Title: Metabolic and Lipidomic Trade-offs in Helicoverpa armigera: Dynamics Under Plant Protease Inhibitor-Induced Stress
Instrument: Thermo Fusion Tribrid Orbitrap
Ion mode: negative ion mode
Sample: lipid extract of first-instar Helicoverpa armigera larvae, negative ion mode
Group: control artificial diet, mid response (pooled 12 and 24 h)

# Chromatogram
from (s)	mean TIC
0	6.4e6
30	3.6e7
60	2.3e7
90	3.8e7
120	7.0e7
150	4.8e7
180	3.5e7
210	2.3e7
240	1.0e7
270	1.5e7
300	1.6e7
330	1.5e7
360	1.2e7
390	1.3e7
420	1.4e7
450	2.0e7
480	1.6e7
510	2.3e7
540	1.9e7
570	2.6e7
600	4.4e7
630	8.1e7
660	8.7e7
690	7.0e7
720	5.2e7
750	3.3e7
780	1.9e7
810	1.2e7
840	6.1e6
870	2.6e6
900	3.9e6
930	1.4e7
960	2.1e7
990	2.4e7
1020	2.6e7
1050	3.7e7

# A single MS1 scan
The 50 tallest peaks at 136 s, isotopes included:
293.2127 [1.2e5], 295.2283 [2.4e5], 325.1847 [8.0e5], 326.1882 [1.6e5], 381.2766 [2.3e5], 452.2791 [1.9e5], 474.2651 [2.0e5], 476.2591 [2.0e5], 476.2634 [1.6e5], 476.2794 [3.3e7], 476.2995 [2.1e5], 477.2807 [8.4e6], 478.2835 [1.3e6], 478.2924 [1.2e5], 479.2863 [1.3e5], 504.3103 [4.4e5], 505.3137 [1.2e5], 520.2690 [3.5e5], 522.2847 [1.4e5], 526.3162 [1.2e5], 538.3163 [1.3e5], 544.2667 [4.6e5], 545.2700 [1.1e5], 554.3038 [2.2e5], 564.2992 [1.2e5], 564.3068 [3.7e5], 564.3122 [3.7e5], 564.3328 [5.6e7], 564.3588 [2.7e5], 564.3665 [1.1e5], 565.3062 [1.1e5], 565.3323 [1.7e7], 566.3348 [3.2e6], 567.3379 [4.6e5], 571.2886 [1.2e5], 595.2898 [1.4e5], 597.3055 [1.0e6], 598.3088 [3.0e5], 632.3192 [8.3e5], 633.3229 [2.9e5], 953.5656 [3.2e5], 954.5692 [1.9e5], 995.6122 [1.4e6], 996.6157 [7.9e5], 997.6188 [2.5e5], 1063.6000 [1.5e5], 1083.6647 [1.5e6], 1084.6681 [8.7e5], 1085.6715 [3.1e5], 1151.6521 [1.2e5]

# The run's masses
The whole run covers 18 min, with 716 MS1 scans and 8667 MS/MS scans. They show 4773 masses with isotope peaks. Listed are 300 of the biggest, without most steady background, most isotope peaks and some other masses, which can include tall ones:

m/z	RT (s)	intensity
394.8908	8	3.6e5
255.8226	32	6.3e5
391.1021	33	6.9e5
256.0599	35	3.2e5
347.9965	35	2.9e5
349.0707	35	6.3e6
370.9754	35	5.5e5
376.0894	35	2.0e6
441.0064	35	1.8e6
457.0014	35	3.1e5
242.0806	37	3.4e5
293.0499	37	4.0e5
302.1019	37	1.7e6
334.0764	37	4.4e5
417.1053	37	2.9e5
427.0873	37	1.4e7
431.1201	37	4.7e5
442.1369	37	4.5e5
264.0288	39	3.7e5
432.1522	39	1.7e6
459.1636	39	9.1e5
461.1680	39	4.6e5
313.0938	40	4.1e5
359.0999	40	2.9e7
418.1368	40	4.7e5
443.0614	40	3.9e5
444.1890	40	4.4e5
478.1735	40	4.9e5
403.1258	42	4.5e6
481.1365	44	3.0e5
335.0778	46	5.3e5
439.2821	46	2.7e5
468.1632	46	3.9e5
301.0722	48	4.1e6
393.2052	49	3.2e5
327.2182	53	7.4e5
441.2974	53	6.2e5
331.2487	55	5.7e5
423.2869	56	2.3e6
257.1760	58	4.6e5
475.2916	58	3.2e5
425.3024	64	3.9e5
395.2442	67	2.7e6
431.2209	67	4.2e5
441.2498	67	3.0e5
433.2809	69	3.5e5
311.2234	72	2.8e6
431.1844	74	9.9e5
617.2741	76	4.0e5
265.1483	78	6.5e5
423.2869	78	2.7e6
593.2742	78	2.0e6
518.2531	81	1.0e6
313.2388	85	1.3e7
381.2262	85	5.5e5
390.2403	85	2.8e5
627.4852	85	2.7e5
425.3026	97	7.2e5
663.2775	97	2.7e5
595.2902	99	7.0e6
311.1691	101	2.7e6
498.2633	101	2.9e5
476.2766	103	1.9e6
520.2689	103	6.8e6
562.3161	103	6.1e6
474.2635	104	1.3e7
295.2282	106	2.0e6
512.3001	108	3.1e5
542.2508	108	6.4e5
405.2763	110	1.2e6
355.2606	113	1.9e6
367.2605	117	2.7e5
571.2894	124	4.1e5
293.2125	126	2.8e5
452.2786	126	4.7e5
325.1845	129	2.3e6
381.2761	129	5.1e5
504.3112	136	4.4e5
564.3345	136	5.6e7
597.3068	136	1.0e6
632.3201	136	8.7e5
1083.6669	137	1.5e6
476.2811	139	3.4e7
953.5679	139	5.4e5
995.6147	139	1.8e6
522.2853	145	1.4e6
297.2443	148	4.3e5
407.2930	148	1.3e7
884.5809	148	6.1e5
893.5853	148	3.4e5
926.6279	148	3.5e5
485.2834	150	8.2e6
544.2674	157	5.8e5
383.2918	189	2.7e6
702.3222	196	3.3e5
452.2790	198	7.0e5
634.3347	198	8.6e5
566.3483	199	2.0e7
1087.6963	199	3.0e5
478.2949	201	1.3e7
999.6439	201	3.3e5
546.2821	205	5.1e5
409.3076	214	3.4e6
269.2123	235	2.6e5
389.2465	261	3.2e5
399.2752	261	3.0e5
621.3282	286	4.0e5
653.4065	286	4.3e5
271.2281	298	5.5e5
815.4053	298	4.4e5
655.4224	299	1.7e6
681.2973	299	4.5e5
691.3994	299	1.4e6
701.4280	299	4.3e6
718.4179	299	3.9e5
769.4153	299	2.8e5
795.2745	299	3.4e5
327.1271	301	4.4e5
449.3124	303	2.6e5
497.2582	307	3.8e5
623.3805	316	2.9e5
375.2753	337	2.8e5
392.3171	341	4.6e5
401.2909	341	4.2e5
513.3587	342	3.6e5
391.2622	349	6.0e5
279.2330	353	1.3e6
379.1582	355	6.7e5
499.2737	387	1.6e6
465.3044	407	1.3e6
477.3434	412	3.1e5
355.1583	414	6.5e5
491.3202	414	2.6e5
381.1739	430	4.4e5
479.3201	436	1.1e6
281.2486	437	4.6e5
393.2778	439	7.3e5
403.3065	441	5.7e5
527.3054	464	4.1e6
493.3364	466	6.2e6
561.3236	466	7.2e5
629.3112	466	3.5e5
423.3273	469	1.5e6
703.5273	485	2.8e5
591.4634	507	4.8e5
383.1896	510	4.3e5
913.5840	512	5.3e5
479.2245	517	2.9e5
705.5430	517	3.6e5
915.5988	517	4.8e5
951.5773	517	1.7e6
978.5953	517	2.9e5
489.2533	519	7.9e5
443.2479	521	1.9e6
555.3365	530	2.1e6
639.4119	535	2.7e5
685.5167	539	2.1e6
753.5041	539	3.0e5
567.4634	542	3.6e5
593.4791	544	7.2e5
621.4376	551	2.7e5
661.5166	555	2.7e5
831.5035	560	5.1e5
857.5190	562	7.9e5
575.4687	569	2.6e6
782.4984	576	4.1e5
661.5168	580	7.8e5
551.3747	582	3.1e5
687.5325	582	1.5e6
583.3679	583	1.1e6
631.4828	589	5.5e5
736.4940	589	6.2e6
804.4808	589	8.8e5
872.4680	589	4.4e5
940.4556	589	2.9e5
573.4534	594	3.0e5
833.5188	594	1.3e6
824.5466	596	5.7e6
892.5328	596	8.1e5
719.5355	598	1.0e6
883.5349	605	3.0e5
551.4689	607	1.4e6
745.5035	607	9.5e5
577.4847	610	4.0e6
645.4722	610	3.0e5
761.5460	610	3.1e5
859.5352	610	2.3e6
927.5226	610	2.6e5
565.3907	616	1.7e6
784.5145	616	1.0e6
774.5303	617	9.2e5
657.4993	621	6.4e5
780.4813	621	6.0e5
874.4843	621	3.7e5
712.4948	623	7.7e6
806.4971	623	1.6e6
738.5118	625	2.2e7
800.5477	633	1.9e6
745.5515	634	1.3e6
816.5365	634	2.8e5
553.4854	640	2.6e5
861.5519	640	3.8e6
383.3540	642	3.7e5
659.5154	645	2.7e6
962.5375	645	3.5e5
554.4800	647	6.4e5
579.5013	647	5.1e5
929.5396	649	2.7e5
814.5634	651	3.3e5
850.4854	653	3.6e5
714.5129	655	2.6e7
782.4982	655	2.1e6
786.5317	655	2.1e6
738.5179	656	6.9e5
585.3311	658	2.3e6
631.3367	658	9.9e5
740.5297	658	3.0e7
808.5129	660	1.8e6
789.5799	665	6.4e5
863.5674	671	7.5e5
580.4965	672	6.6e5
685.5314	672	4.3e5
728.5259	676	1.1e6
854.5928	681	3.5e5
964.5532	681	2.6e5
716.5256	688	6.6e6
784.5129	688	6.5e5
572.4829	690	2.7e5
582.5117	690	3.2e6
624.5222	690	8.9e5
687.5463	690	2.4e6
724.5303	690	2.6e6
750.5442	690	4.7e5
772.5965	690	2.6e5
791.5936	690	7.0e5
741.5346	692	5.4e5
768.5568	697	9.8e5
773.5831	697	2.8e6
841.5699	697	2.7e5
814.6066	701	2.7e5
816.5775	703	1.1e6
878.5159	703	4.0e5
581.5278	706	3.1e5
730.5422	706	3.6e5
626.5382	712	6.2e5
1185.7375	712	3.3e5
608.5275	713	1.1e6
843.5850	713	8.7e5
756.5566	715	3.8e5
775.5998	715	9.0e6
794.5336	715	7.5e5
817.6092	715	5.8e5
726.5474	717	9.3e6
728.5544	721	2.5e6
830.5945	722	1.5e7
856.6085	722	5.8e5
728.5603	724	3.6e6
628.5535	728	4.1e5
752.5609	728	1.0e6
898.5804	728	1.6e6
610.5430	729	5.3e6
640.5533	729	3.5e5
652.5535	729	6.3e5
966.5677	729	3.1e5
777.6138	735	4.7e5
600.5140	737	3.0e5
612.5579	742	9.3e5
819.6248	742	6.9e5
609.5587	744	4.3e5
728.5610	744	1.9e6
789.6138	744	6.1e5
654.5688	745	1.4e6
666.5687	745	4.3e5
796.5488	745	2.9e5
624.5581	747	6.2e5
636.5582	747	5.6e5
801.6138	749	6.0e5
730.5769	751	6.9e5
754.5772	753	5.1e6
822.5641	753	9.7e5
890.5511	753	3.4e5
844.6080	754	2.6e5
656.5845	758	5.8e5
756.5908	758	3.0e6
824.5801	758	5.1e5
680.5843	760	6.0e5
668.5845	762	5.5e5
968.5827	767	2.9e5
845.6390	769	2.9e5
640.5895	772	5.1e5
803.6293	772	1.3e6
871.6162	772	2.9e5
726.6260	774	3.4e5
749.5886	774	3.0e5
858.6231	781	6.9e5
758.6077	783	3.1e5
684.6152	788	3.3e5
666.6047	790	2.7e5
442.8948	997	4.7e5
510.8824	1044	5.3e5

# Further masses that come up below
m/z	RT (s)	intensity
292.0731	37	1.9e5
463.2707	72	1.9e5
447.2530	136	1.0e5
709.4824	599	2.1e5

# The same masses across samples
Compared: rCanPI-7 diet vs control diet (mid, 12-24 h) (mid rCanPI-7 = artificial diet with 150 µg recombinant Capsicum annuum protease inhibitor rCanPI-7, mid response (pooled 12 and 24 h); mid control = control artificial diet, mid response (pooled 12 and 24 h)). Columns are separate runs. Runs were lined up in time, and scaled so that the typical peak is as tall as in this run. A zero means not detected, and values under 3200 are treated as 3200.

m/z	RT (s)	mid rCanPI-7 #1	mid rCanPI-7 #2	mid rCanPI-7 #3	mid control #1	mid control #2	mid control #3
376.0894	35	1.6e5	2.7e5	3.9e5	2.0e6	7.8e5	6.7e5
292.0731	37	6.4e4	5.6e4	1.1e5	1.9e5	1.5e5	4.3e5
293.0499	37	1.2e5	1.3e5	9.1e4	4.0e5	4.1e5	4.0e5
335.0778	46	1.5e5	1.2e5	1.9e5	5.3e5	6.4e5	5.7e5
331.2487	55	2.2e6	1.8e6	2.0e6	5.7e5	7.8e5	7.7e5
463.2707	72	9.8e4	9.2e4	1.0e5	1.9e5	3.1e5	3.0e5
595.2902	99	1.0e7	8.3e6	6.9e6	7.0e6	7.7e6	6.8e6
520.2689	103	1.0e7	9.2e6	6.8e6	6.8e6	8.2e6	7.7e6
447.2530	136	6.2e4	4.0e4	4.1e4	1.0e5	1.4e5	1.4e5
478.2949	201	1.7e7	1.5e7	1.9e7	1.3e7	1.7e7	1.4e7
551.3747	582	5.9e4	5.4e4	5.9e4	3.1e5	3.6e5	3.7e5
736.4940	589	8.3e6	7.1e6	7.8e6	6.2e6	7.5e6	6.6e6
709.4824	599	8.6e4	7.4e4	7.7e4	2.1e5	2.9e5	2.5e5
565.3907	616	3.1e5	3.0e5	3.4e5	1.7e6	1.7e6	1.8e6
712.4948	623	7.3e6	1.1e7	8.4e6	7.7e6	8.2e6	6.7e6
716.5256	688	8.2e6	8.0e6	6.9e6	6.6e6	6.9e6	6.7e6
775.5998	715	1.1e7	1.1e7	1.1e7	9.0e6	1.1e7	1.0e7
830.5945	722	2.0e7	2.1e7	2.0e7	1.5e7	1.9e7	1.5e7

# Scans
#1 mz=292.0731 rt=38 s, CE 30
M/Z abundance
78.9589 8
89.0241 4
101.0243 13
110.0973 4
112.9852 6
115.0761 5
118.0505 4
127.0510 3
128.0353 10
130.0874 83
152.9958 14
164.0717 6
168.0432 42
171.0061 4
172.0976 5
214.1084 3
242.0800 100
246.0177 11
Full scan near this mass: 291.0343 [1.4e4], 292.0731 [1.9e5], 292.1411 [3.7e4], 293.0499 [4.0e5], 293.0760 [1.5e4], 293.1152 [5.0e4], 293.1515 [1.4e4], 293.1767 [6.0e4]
Tentatively Glycero-3-phosphocholine, C[N+](C)(C)CCOP(=O)([O-])OCC(O)CO (C8H20NO6P, [M+Cl]-). Confidence 0.56. Likely class: Glycerophospholipids.
Fragment ions:
- 101.0243 C4H5O3-
- 115.0761 C6H11O2-
- 118.0505 C4H8NO3-
- 128.0353 C5H6NO3-
- 130.0874 C6H12NO2-
- 172.0976 C8H14NO3-
Chance of each structure for C8H20NO6P [M+Cl]-:
- Glycero-3-phosphocholine, C[N+](C)(C)CCOP(=O)([O-])OCC(O)CO (56%)
- not listed (44%)

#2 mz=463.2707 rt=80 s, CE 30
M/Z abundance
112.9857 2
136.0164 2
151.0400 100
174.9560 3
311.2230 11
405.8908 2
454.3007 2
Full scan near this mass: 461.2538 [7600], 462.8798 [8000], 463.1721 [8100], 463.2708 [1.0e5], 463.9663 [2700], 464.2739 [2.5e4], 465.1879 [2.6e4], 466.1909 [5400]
Likely formula C26H40O7 ([M-H]-, ion C26H39O7-). Confidence 0.85.
Fragment ions:
- 151.0400 C8H7O3-
- 311.2230 C18H31O4-

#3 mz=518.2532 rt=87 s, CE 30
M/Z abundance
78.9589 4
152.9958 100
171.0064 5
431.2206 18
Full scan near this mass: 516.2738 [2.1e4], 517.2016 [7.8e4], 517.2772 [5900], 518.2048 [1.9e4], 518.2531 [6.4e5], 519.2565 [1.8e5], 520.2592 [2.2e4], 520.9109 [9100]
Lipid LPS 18:3 (C24H42NO9P, [M-H]-); chains and positions are not fixed. Confidence 0.96.
Fragment ions:
- 152.9958 C3H6O5P-
- 171.0064 C3H8O6P-
- 431.2206 C21H36O7P- loss of C3H5NO2

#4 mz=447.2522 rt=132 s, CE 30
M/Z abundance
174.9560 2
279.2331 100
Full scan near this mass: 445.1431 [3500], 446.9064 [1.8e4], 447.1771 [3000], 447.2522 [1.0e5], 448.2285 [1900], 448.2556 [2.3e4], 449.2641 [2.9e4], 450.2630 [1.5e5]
Tentatively CCCCCC=CCC=CCCCCCCCC(=O)OCC(O)COP(=O)(O)OC or a related isomer (C22H41O7P, [M-H]-). Confidence 0.56. Likely class: Glycerophospholipids.
Fragment ions:
- 279.2331 C18H31O2-

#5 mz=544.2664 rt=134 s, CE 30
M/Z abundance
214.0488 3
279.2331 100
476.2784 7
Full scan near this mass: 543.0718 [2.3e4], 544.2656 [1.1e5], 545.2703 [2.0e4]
Likely the lipid LPE 18:2 (C23H44NO7P, [M-H+HCOONa]-). Another ion of the same compound would help confirm this. Confidence 0.85.
Fragment ions:
- 279.2331 C18H31O2-

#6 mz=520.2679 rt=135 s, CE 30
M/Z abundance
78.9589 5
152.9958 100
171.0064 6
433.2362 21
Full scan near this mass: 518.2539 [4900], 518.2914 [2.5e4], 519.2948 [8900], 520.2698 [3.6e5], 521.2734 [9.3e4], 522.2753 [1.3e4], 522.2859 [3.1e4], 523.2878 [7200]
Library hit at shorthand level: LPS 18:2 | C24H44NO9P | [M-H]-.
Fragment ions:
- 78.9589 O3P-
- 152.9958 C3H6O5P-
- 171.0064 C3H8O6P-
- 433.2362 C21H38O7P- loss of C3H5NO2

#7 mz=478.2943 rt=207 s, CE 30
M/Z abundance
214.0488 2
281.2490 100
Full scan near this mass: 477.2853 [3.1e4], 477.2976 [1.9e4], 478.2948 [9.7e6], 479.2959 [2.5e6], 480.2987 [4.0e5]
Tentatively the lipid LPE 18:1 (C23H46NO7P, [M-H]-). Confidence 0.56.
Fragment ions:
- 281.2490 C18H33O2-

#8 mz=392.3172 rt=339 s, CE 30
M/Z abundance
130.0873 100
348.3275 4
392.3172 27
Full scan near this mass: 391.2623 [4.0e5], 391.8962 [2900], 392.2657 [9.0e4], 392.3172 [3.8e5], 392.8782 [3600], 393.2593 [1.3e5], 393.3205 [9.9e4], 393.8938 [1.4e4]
Likely the lipid FA 18:2 amide of leucine (C24H43NO3, [M-H]-). Confidence 0.78.
Fragment ions:
- 130.0873 C6H12NO2-
- 348.3275 C23H42NO- loss of CO2
- 392.3172 C24H42NO3- precursor

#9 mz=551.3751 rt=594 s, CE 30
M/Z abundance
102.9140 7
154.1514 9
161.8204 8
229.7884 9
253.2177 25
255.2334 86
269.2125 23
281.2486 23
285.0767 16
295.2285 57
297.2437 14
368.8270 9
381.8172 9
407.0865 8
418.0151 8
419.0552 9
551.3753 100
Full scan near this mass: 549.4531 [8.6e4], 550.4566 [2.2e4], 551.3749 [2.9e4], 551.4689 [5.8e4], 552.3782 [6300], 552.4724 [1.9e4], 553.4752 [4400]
Likely formula C35H52O5 ([M-H]-, ion C35H51O5-). Confidence 0.88. The spectrum may be mixed.
Fragment ions:
- 253.2177 C16H29O2-
- 255.2334 C16H31O2-
- 269.2125 C16H29O3-
- 281.2486 C18H33O2-
- 285.0767 C16H13O5-
- 295.2285 C18H31O3-
- 297.2437 C18H33O3-
- 551.3753 C35H51O5- precursor

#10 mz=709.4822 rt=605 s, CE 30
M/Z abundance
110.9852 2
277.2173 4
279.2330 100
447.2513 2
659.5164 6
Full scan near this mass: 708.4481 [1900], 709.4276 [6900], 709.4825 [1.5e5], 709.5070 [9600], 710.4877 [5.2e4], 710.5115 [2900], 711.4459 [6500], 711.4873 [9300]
Tentative: *OCC(COP(=O)(O)OC)O* with * = 2 chains, 36:4 in total (C40H71O8P, [M-H]-). Sum composition; the individual chains are not resolved.
Fragment ions:
- 110.9852 CH4O4P-
- 277.2173 C18H29O2-
- 279.2330 C18H31O2-
- 447.2513 C22H40O7P-

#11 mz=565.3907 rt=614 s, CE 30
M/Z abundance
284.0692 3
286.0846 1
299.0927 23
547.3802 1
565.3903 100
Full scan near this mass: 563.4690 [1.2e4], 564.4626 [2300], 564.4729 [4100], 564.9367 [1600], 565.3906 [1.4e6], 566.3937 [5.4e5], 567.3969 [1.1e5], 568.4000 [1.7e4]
Likely formula C36H54O5 ([M-H]-, ion C36H53O5-). Confidence 0.83.
Fragment ions:
- 284.0692 C16H12O5-•
- 299.0927 C17H15O5-
- 565.3903 C36H53O5- precursor

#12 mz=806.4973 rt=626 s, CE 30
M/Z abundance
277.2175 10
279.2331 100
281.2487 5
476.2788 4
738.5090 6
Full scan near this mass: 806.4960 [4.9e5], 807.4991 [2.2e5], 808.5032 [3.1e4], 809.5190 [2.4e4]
Likely the lipid PE 36:4 (C41H74NO8P, [M-H+HCOONa]-). Another ion of the same compound would help confirm this. Confidence 0.90.
Fragment ions:
- 277.2175 C18H29O2-
- 279.2331 C18H31O2-
- 281.2487 C18H33O2-

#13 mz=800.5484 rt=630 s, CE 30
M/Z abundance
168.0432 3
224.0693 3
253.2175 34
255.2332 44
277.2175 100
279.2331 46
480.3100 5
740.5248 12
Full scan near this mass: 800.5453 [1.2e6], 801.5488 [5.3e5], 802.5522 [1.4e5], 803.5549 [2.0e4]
phosphatidylcholine; PC 34:3; C42H78NO8P; [M+HCOO]-.
Fragment ions:
- 253.2175 C16H29O2-
- 255.2332 C16H31O2-
- 277.2175 C18H29O2-
- 279.2331 C18H31O2-
- 480.3100 C23H47NO7P-
- 740.5248 C41H75NO8P- loss of C2H4O2

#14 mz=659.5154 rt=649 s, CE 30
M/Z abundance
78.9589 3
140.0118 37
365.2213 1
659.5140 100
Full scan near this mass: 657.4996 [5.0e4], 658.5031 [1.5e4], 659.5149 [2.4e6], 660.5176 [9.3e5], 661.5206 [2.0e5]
Likely the lipid PE-Cer 34:1;O2 (C36H73N2O6P, [M-H]-). Confidence 0.84.
Fragment ions:
- 78.9589 O3P-
- 140.0118 C2H7NO4P-
- 659.5140 C36H72N2O6P- precursor

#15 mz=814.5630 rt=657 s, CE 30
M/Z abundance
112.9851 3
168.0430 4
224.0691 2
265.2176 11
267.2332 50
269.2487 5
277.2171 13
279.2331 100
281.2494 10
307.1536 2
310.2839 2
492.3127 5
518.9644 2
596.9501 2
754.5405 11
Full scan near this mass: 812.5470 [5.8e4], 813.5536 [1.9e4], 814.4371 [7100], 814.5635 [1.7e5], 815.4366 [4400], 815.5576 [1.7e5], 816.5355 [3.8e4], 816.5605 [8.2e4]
Fragments are those of a phosphatidylcholine. Mass fits PC 17:1_18:2, C43H80NO8P, as [M+HCOO]-.
Fragment ions:
- 168.0430 C4H11NO4P-
- 265.2176 C17H29O2-
- 267.2332 C17H31O2-
- 269.2487 C17H33O2-
- 277.2171 C18H29O2-
- 279.2331 C18H31O2-
- 281.2494 C18H33O2-
- 754.5405 C42H77NO8P- loss of C2H4O2

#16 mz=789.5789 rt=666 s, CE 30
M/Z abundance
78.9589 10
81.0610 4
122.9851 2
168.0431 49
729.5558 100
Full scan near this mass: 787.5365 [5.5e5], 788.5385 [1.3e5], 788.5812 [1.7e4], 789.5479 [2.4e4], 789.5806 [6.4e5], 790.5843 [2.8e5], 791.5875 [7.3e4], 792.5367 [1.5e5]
Likely the lipid SM 36:2;O3 (C41H81N2O7P, [M+HCOO]-). Confidence 0.83.
Fragment ions:
- 78.9589 O3P-
- 168.0431 C4H11NO4P-
- 729.5558 C40H78N2O7P- loss of C2H4O2

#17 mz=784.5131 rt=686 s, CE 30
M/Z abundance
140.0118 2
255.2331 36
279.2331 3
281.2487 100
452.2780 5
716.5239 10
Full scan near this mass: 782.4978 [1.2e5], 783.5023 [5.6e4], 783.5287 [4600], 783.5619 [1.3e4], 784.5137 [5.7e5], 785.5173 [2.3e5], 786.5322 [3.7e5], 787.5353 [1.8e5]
Lipid PE 34:1 (C39H76NO8P, [M-H+HCOONa]-); chains and positions are not fixed. Another ion of the same compound would help confirm this. Confidence 0.90.
Fragment ions:
- 255.2331 C16H31O2-
- 281.2487 C18H33O2-

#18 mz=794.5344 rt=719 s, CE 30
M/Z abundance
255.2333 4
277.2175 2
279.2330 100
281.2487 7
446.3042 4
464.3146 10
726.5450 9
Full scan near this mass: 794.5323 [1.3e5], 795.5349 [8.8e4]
Likely the lipid PE O-36:3 (C41H78NO7P, [M-H+HCOONa]-). Another ion of the same compound would help confirm this. Confidence 0.86.
Fragment ions:
- 279.2330 C18H31O2-
- 281.2487 C18H33O2-

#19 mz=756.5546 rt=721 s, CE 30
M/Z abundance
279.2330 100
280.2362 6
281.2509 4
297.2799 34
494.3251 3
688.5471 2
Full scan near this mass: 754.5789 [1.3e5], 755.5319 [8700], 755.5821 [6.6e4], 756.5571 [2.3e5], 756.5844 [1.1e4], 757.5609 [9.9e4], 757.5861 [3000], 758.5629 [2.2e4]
Level 3: PE 18:2_19:0 | C42H80NO8P | [M-H]-.
Fragment ions:
- 279.2330 C18H31O2-
- 297.2799 C19H37O2-

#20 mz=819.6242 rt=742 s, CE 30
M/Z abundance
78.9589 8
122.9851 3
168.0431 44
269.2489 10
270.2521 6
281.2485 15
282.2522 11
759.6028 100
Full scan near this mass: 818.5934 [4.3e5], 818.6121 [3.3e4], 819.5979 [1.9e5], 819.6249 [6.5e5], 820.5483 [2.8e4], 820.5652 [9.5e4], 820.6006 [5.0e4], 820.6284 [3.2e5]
Tentatively the lipid SM 38:1;O3 (C43H87N2O7P, [M+HCOO]-). Confidence 0.61.
Fragment ions:
- 78.9589 O3P-
- 168.0431 C4H11NO4P-
- 269.2489 C17H33O2-
- 281.2485 C18H33O2-
- 759.6028 C42H84N2O7P- loss of C2H4O2

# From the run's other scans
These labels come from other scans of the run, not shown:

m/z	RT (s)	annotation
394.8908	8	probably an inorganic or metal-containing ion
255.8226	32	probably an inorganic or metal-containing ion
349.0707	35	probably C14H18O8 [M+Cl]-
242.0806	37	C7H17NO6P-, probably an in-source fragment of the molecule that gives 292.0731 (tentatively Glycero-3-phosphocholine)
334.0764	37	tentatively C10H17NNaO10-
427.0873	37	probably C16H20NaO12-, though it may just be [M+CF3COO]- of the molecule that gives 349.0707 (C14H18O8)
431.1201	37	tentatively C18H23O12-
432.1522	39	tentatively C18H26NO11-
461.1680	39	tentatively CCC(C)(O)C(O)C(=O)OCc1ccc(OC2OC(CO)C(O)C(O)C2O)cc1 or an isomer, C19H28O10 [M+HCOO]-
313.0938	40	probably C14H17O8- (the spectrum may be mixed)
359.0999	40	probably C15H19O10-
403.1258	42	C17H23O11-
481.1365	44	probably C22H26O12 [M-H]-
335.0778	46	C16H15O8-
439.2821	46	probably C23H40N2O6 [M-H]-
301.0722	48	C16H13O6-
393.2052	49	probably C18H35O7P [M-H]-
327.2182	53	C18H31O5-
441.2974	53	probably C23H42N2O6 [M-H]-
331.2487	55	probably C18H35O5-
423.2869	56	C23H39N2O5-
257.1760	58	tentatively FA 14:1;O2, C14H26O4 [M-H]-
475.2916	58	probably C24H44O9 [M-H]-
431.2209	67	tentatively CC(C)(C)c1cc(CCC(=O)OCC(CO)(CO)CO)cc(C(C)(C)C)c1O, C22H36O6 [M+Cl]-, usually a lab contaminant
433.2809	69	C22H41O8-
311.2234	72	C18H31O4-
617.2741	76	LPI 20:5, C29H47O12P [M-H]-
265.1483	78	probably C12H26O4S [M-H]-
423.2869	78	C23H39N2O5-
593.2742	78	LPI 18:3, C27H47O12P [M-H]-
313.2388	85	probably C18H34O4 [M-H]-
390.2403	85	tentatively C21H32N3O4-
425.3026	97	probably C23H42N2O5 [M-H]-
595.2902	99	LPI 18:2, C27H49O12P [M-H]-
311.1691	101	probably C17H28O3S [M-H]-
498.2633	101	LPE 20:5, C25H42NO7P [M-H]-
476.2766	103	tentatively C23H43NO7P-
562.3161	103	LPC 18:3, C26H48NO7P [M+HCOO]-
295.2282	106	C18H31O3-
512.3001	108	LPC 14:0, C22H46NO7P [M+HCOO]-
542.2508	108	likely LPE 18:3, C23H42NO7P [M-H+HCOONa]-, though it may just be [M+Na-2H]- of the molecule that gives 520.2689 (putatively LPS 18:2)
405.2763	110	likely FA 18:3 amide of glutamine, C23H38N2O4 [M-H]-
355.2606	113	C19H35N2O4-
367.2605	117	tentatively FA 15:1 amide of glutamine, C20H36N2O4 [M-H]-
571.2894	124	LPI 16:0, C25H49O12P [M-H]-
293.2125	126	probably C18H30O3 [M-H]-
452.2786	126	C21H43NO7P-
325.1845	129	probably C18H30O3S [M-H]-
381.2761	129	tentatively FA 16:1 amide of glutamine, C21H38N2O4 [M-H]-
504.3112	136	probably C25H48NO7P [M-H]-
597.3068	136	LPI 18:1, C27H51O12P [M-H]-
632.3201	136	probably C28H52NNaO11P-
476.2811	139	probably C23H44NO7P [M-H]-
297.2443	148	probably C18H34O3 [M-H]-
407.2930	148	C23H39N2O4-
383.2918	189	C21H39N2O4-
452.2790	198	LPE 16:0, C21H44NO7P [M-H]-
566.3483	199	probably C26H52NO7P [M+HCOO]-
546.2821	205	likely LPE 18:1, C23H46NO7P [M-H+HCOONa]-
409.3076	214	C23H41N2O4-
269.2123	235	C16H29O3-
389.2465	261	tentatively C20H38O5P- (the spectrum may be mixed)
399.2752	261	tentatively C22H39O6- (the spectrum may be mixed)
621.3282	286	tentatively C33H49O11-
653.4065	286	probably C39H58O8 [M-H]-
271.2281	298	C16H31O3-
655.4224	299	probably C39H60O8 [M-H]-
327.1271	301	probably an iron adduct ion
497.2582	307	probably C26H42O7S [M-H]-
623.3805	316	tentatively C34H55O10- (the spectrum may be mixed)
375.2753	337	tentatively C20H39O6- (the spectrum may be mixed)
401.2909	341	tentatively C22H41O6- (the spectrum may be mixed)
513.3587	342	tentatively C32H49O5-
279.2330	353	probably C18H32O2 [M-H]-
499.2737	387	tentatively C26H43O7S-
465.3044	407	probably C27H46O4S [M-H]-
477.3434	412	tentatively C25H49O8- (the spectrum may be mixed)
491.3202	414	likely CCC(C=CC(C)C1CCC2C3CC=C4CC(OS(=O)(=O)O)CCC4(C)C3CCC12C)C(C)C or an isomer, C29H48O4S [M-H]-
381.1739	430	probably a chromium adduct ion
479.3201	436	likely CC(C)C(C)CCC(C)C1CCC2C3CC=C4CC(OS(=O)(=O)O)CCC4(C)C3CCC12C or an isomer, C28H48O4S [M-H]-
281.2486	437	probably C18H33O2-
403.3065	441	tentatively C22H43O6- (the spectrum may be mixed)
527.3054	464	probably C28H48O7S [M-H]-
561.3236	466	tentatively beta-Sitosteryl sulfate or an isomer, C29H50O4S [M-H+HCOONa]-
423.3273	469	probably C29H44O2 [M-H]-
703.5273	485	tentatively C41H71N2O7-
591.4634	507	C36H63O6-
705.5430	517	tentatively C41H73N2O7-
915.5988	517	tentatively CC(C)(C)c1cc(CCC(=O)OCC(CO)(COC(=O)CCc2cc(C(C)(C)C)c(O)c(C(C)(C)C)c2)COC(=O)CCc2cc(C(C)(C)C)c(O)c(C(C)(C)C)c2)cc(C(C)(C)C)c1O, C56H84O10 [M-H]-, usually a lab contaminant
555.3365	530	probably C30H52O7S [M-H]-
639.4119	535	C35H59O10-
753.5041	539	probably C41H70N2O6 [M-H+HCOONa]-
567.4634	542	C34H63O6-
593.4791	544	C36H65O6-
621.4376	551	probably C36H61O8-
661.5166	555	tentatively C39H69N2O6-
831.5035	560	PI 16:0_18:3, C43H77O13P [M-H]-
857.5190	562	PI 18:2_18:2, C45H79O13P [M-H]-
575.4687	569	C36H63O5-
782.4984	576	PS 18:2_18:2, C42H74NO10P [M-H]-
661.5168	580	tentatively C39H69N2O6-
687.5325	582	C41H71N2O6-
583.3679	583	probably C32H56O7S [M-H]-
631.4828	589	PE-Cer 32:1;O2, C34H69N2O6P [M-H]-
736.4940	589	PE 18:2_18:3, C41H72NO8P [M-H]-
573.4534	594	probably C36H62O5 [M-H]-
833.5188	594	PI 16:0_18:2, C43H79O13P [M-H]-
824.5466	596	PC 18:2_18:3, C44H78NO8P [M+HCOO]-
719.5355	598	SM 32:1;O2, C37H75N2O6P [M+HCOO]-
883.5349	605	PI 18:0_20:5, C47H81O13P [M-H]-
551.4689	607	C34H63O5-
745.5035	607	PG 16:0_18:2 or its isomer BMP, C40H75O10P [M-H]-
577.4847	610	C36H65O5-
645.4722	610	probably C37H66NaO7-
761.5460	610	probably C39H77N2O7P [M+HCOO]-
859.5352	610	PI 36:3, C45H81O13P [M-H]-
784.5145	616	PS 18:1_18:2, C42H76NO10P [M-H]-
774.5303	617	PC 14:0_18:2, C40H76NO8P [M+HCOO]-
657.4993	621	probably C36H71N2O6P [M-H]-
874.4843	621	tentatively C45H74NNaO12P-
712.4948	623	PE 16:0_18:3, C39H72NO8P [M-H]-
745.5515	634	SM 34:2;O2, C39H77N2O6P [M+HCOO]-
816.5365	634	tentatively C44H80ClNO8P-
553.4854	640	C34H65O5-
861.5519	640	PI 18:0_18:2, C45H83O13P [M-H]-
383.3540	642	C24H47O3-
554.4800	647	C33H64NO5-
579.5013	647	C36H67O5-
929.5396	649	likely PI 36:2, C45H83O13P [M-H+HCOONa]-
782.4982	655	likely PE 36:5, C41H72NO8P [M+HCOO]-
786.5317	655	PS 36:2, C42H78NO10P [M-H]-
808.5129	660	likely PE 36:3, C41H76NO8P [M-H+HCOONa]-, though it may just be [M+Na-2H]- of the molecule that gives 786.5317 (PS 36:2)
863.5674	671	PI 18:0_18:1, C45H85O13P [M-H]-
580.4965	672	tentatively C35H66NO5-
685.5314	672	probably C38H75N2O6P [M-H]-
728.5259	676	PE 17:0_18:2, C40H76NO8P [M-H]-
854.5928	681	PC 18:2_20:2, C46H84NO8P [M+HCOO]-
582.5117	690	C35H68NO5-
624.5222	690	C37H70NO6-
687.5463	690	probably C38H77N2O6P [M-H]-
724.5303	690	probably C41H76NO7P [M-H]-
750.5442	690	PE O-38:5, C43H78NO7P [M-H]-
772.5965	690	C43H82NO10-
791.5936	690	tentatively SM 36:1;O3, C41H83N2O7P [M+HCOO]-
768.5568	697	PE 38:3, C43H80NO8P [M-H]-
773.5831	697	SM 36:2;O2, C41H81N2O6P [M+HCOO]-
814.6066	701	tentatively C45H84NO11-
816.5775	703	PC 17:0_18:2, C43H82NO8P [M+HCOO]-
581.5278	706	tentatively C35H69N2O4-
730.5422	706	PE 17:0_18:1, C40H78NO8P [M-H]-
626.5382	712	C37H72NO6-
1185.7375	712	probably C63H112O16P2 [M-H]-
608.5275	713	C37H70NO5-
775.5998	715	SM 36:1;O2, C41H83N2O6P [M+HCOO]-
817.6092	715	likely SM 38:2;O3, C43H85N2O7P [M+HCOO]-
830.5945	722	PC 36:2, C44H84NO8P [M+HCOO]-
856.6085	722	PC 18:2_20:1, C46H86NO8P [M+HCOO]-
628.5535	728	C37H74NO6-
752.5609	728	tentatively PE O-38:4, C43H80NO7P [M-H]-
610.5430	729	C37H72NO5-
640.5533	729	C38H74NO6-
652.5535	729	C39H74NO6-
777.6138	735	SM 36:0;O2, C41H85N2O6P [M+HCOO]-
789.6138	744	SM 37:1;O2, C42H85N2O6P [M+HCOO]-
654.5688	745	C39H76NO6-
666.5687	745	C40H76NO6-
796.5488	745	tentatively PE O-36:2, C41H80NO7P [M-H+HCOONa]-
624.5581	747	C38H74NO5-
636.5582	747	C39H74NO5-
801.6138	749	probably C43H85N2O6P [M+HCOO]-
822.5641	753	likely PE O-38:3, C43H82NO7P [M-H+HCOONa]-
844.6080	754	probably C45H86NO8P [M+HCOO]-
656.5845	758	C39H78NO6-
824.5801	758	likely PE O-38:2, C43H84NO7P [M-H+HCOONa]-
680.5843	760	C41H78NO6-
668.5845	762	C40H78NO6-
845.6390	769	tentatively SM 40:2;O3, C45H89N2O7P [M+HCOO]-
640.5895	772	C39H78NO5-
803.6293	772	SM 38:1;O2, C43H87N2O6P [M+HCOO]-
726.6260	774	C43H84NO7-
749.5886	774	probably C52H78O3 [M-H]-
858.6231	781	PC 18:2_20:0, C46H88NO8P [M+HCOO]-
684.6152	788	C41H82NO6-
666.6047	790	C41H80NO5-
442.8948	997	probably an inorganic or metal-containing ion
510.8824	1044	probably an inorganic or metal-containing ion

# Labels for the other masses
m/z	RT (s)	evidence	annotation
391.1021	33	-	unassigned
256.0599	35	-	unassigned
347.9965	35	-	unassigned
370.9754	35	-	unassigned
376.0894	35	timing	probably [M+NO3]- of the molecule that gives 349.0707 (C14H18O8)
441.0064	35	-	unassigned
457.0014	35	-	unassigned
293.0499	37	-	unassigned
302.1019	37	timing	probably [M+HCOO]- of the molecule that gives 292.0731 (tentatively Glycero-3-phosphocholine)
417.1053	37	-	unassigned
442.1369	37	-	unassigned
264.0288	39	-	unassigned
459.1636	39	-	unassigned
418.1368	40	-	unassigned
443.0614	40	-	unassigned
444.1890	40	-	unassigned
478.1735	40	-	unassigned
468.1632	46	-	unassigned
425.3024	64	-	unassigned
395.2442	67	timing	probably [M-H]- of the molecule that gives 431.2209 (C22H36O6), usually a lab contaminant
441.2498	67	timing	probably [M+HCOO]- of the molecule that gives 431.2209 (C22H36O6), usually a lab contaminant
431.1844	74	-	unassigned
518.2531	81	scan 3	LPS 18:3, C24H42NO9P [M-H]-
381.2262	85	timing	probably [M-H+HCOONa]- of the molecule that gives 313.2388 (C18H34O4)
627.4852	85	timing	probably [2M-H]- of the molecule that gives 313.2388 (C18H34O4)
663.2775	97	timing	probably [M-H+HCOONa]- of the molecule that gives 595.2902 (LPI 18:2)
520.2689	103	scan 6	putatively LPS 18:2, C24H44NO9P [M-H]-
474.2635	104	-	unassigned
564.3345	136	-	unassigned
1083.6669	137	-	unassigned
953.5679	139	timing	probably [2M-H]- of the molecule that gives 476.2811 (C23H44NO7P)
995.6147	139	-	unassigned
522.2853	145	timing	probably [M+HCOO]- of the molecule that gives 476.2811 (C23H44NO7P)
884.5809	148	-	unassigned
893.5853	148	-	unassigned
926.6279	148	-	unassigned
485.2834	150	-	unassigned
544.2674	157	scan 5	likely LPE 18:2, C23H44NO7P [M-H+HCOONa]-
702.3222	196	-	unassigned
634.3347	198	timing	probably [M+HCOO+HCOONa]- of the molecule that gives 566.3483 (C26H52NO7P)
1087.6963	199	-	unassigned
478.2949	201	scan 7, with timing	probably [M-H]- of the molecule that gives 546.2821 (likely LPE 18:1)
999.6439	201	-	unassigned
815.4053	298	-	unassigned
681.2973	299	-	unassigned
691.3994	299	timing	probably [M+Cl]- of the molecule that gives 655.4224 (C39H60O8)
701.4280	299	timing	probably [M+HCOO]- of the molecule that gives 655.4224 (C39H60O8)
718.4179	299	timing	probably [M+NO3]- of the molecule that gives 655.4224 (C39H60O8)
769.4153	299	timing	probably [M+CF3COO]- of the molecule that gives 655.4224 (C39H60O8)
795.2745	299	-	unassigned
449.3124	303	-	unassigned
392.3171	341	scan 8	likely FA 18:2 amide of leucine, C24H43NO3 [M-H]-
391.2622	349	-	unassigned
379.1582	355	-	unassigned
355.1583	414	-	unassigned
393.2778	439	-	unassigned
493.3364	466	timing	probably [M-H]- of the molecule that gives 561.3236 (tentatively beta-Sitosteryl sulfate or an isomer)
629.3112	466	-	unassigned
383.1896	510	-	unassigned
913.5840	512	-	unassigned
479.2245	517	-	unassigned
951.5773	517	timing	probably [M+Cl]- of the molecule that gives 915.5988 (C56H84O10), usually a lab contaminant
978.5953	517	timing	probably [M+NO3]- of the molecule that gives 915.5988 (C56H84O10), usually a lab contaminant
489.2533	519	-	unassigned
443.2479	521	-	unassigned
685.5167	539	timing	probably [M-H]- of the molecule that gives 753.5041 (C41H70N2O6)
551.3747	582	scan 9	probably C35H52O5 [M-H]- (the spectrum may be mixed)
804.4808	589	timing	probably [M-H+HCOONa]- of the molecule that gives 736.4940 (PE 18:2_18:3)
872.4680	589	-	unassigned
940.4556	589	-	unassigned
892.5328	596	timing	probably [M+HCOO+HCOONa]- of the molecule that gives 824.5466 (PC 18:2_18:3)
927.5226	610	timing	probably [M-H+HCOONa]- of the molecule that gives 859.5352 (PI 36:3)
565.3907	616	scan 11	probably C36H54O5 [M-H]-
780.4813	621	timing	probably [M-H+HCOONa]- of the molecule that gives 712.4948 (PE 16:0_18:3)
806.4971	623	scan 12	likely PE 36:4, C41H74NO8P [M-H+HCOONa]-
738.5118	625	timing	probably [M-H]- of the molecule that gives 806.4971 (likely PE 36:4)
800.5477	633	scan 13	PC 34:3, C42H78NO8P [M+HCOO]-
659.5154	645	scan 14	likely PE-Cer 34:1;O2, C36H73N2O6P [M-H]-
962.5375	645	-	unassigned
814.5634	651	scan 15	PC 17:1_18:2, C43H80NO8P [M+HCOO]-
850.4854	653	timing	probably [M+HCOO+HCOONa]- of the molecule that gives 782.4982 (likely PE 36:5)
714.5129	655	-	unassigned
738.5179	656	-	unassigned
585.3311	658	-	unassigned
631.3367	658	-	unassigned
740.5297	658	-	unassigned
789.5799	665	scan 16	likely SM 36:2;O3, C41H81N2O7P [M+HCOO]-
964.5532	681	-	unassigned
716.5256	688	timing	probably [M-H]- of the molecule that gives 784.5129 (likely PE 34:1)
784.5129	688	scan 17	likely PE 34:1, C39H76NO8P [M-H+HCOONa]-
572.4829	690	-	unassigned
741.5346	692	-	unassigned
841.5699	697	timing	probably [M+HCOO+HCOONa]- of the molecule that gives 773.5831 (SM 36:2;O2)
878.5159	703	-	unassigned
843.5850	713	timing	probably [M+HCOO+HCOONa]- of the molecule that gives 775.5998 (SM 36:1;O2)
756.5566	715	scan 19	PE 18:2_19:0, C42H80NO8P [M-H]-
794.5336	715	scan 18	likely PE O-36:3, C41H78NO7P [M-H+HCOONa]-
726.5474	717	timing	probably [M-H]- of the molecule that gives 794.5336 (likely PE O-36:3)
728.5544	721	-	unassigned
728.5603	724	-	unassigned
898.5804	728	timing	probably [M+HCOO+HCOONa]- of the molecule that gives 830.5945 (PC 36:2)
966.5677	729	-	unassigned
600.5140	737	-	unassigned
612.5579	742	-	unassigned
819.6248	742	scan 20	tentatively SM 38:1;O3, C43H87N2O7P [M+HCOO]-
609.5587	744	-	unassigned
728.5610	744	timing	probably [M-H]- of the molecule that gives 796.5488 (tentatively PE O-36:2)
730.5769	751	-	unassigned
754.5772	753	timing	probably [M-H]- of the molecule that gives 822.5641 (likely PE O-38:3)
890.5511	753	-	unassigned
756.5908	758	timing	probably [M-H]- of the molecule that gives 824.5801 (likely PE O-38:2)
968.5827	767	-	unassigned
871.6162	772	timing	probably [M+HCOO+HCOONa]- of the molecule that gives 803.6293 (SM 38:1;O2)
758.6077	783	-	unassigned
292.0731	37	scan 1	tentatively Glycero-3-phosphocholine, C8H20NO6P [M+Cl]-
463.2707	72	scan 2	probably C26H40O7 [M-H]-
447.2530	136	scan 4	tentatively CCCCCC=CCC=CCCCCCCCC(=O)OCC(O)COP(=O)(O)OC or an isomer, C22H41O7P [M-H]-
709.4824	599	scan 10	probably C40H71O8P [M-H]-

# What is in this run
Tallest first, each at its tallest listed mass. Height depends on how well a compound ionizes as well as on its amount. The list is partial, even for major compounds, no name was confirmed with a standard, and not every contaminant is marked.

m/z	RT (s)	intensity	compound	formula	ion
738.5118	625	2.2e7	likely PE 36:4	C41H74NO8P	probably [M-H]-
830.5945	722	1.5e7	PC 36:2	C44H84NO8P	[M+HCOO]-
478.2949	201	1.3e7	likely LPE 18:1	C23H46NO7P	probably [M-H]-
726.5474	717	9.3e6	likely PE O-36:3	C41H78NO7P	probably [M-H]-
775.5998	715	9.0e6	SM 36:1;O2	C41H83N2O6P	[M+HCOO]-
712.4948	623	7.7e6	PE 16:0_18:3	C39H72NO8P	[M-H]-
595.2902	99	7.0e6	LPI 18:2	C27H49O12P	[M-H]-
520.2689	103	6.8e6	putatively LPS 18:2	C24H44NO9P	[M-H]-
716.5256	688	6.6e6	likely PE 34:1	C39H76NO8P	probably [M-H]-
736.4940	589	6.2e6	PE 18:2_18:3	C41H72NO8P	[M-H]-
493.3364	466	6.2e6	tentatively beta-Sitosteryl sulfate or an isomer	C29H50O4S	probably [M-H]-
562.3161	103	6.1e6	LPC 18:3	C26H48NO7P	[M+HCOO]-
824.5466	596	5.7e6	PC 18:2_18:3	C44H78NO8P	[M+HCOO]-
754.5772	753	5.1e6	likely PE O-38:3	C43H82NO7P	probably [M-H]-
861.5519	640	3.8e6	PI 18:0_18:2	C45H83O13P	[M-H]-
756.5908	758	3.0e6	likely PE O-38:2	C43H84NO7P	probably [M-H]-
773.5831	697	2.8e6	SM 36:2;O2	C41H81N2O6P	[M+HCOO]-
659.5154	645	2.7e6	likely PE-Cer 34:1;O2	C36H73N2O6P	[M-H]-
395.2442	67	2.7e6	tentatively CC(C)(C)c1cc(CCC(=O)OCC(CO)(CO)CO)cc(C(C)(C)C)c1O, usually a lab contaminant	C22H36O6	probably [M-H]-
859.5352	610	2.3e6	PI 36:3	C45H81O13P	[M-H]-
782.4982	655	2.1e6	likely PE 36:5	C41H72NO8P	[M+HCOO]-
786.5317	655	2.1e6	PS 36:2	C42H78NO10P	[M-H]-
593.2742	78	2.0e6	LPI 18:3	C27H47O12P	[M-H]-
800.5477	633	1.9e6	PC 34:3	C42H78NO8P	[M+HCOO]-
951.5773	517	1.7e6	tentatively CC(C)(C)c1cc(CCC(=O)OCC(CO)(COC(=O)CCc2cc(C(C)(C)C)c(O)c(C(C)(C)C)c2)COC(=O)CCc2cc(C(C)(C)C)c(O)c(C(C)(C)C)c2)cc(C(C)(C)C)c1O, usually a lab contaminant	C56H84O10	probably [M+Cl]-
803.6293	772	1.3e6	SM 38:1;O2	C43H87N2O6P	[M+HCOO]-
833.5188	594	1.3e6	PI 16:0_18:2	C43H79O13P	[M-H]-
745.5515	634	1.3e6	SM 34:2;O2	C39H77N2O6P	[M+HCOO]-
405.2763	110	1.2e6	likely FA 18:3 amide of glutamine	C23H38N2O4	[M-H]-
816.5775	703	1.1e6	PC 17:0_18:2	C43H82NO8P	[M+HCOO]-
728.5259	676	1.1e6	PE 17:0_18:2	C40H76NO8P	[M-H]-
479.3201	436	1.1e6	likely CC(C)C(C)CCC(C)C1CCC2C3CC=C4CC(OS(=O)(=O)O)CCC4(C)C3CCC12C or an isomer	C28H48O4S	[M-H]-
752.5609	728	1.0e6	tentatively PE O-38:4	C43H80NO7P	[M-H]-
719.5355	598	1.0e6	SM 32:1;O2	C37H75N2O6P	[M+HCOO]-
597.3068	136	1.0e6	LPI 18:1	C27H51O12P	[M-H]-
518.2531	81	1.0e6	LPS 18:3	C24H42NO9P	[M-H]-
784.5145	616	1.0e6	PS 18:1_18:2	C42H76NO10P	[M-H]-
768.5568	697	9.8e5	PE 38:3	C43H80NO8P	[M-H]-
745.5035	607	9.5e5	PG 16:0_18:2 or its isomer BMP	C40H75O10P	[M-H]-
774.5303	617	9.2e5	PC 14:0_18:2	C40H76NO8P	[M+HCOO]-
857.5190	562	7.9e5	PI 18:2_18:2	C45H79O13P	[M-H]-
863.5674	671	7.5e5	PI 18:0_18:1	C45H85O13P	[M-H]-
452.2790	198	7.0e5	LPE 16:0	C21H44NO7P	[M-H]-
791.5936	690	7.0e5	tentatively SM 36:1;O3	C41H83N2O7P	[M+HCOO]-
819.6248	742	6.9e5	tentatively SM 38:1;O3	C43H87N2O7P	[M+HCOO]-
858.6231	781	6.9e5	PC 18:2_20:0	C46H88NO8P	[M+HCOO]-
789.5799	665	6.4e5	likely SM 36:2;O3	C41H81N2O7P	[M+HCOO]-
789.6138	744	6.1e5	SM 37:1;O2	C42H85N2O6P	[M+HCOO]-
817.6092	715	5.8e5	likely SM 38:2;O3	C43H85N2O7P	[M+HCOO]-
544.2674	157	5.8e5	likely LPE 18:2	C23H44NO7P	[M-H+HCOONa]-
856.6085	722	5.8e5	PC 18:2_20:1	C46H86NO8P	[M+HCOO]-
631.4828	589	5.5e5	PE-Cer 32:1;O2	C34H69N2O6P	[M-H]-
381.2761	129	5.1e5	tentatively FA 16:1 amide of glutamine	C21H38N2O4	[M-H]-
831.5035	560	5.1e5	PI 16:0_18:3	C43H77O13P	[M-H]-
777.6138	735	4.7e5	SM 36:0;O2	C41H85N2O6P	[M+HCOO]-
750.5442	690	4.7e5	PE O-38:5	C43H78NO7P	[M-H]-
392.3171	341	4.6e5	likely FA 18:2 amide of leucine	C24H43NO3	[M-H]-
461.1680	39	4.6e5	tentatively CCC(C)(O)C(O)C(=O)OCc1ccc(OC2OC(CO)C(O)C(O)C2O)cc1 or an isomer	C19H28O10	[M+HCOO]-
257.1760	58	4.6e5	tentatively FA 14:1;O2	C14H26O4	[M-H]-
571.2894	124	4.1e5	LPI 16:0	C25H49O12P	[M-H]-
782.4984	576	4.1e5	PS 18:2_18:2	C42H74NO10P	[M-H]-
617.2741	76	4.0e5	LPI 20:5	C29H47O12P	[M-H]-
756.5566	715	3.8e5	PE 18:2_19:0	C42H80NO8P	[M-H]-
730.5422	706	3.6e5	PE 17:0_18:1	C40H78NO8P	[M-H]-
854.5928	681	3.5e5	PC 18:2_20:2	C46H84NO8P	[M+HCOO]-
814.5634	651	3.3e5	PC 17:1_18:2	C43H80NO8P	[M+HCOO]-

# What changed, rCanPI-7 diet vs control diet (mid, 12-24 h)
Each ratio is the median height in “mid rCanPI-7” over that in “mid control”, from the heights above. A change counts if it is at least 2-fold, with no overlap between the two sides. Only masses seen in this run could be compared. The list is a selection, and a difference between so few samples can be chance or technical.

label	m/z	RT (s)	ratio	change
probably C18H35O5-	331.2487	55	2.6	higher in mid rCanPI-7
PC 36:2, C44H84NO8P [M+HCOO]-	830.5945	722	1.3	no clear change
probably [M-H]- of the molecule that gives 546.2821 (likely LPE 18:1)	478.2949	201	1.2	no clear change
putatively LPS 18:2, C24H44NO9P [M-H]-	520.2689	103	1.2	no clear change
probably [M-H]- of the molecule that gives 784.5129 (likely PE 34:1)	716.5256	688	1.2	no clear change
LPI 18:2, C27H49O12P [M-H]-	595.2902	99	1.2	no clear change
PE 18:2_18:3, C41H72NO8P [M-H]-	736.4940	589	1.2	no clear change
SM 36:1;O2, C41H83N2O6P [M+HCOO]-	775.5998	715	1.1	no clear change
PE 16:0_18:3, C39H72NO8P [M-H]-	712.4948	623	1.1	no clear change
probably [M+NO3]- of the molecule that gives 349.0707 (C14H18O8)	376.0894	35	0.35	lower in mid rCanPI-7
tentatively Glycero-3-phosphocholine, C8H20NO6P [M+Cl]-	292.0731	37	0.34	lower in mid rCanPI-7
probably C26H40O7 [M-H]-	463.2707	72	0.33	lower in mid rCanPI-7
probably C40H71O8P [M-H]-	709.4824	599	0.31	lower in mid rCanPI-7
unassigned	293.0499	37	0.3	lower in mid rCanPI-7
tentatively CCCCCC=CCC=CCCCCCCCC(=O)OCC(O)COP(=O)(O)OC or an isomer, C22H41O7P [M-H]-	447.2530	136	0.29	lower in mid rCanPI-7
C16H15O8-	335.0778	46	0.26	lower in mid rCanPI-7
probably C36H54O5 [M-H]-	565.3907	616	0.18	lower in mid rCanPI-7
probably C35H52O5 [M-H]- (the spectrum may be mixed)	551.3747	582	0.16	lower in mid rCanPI-7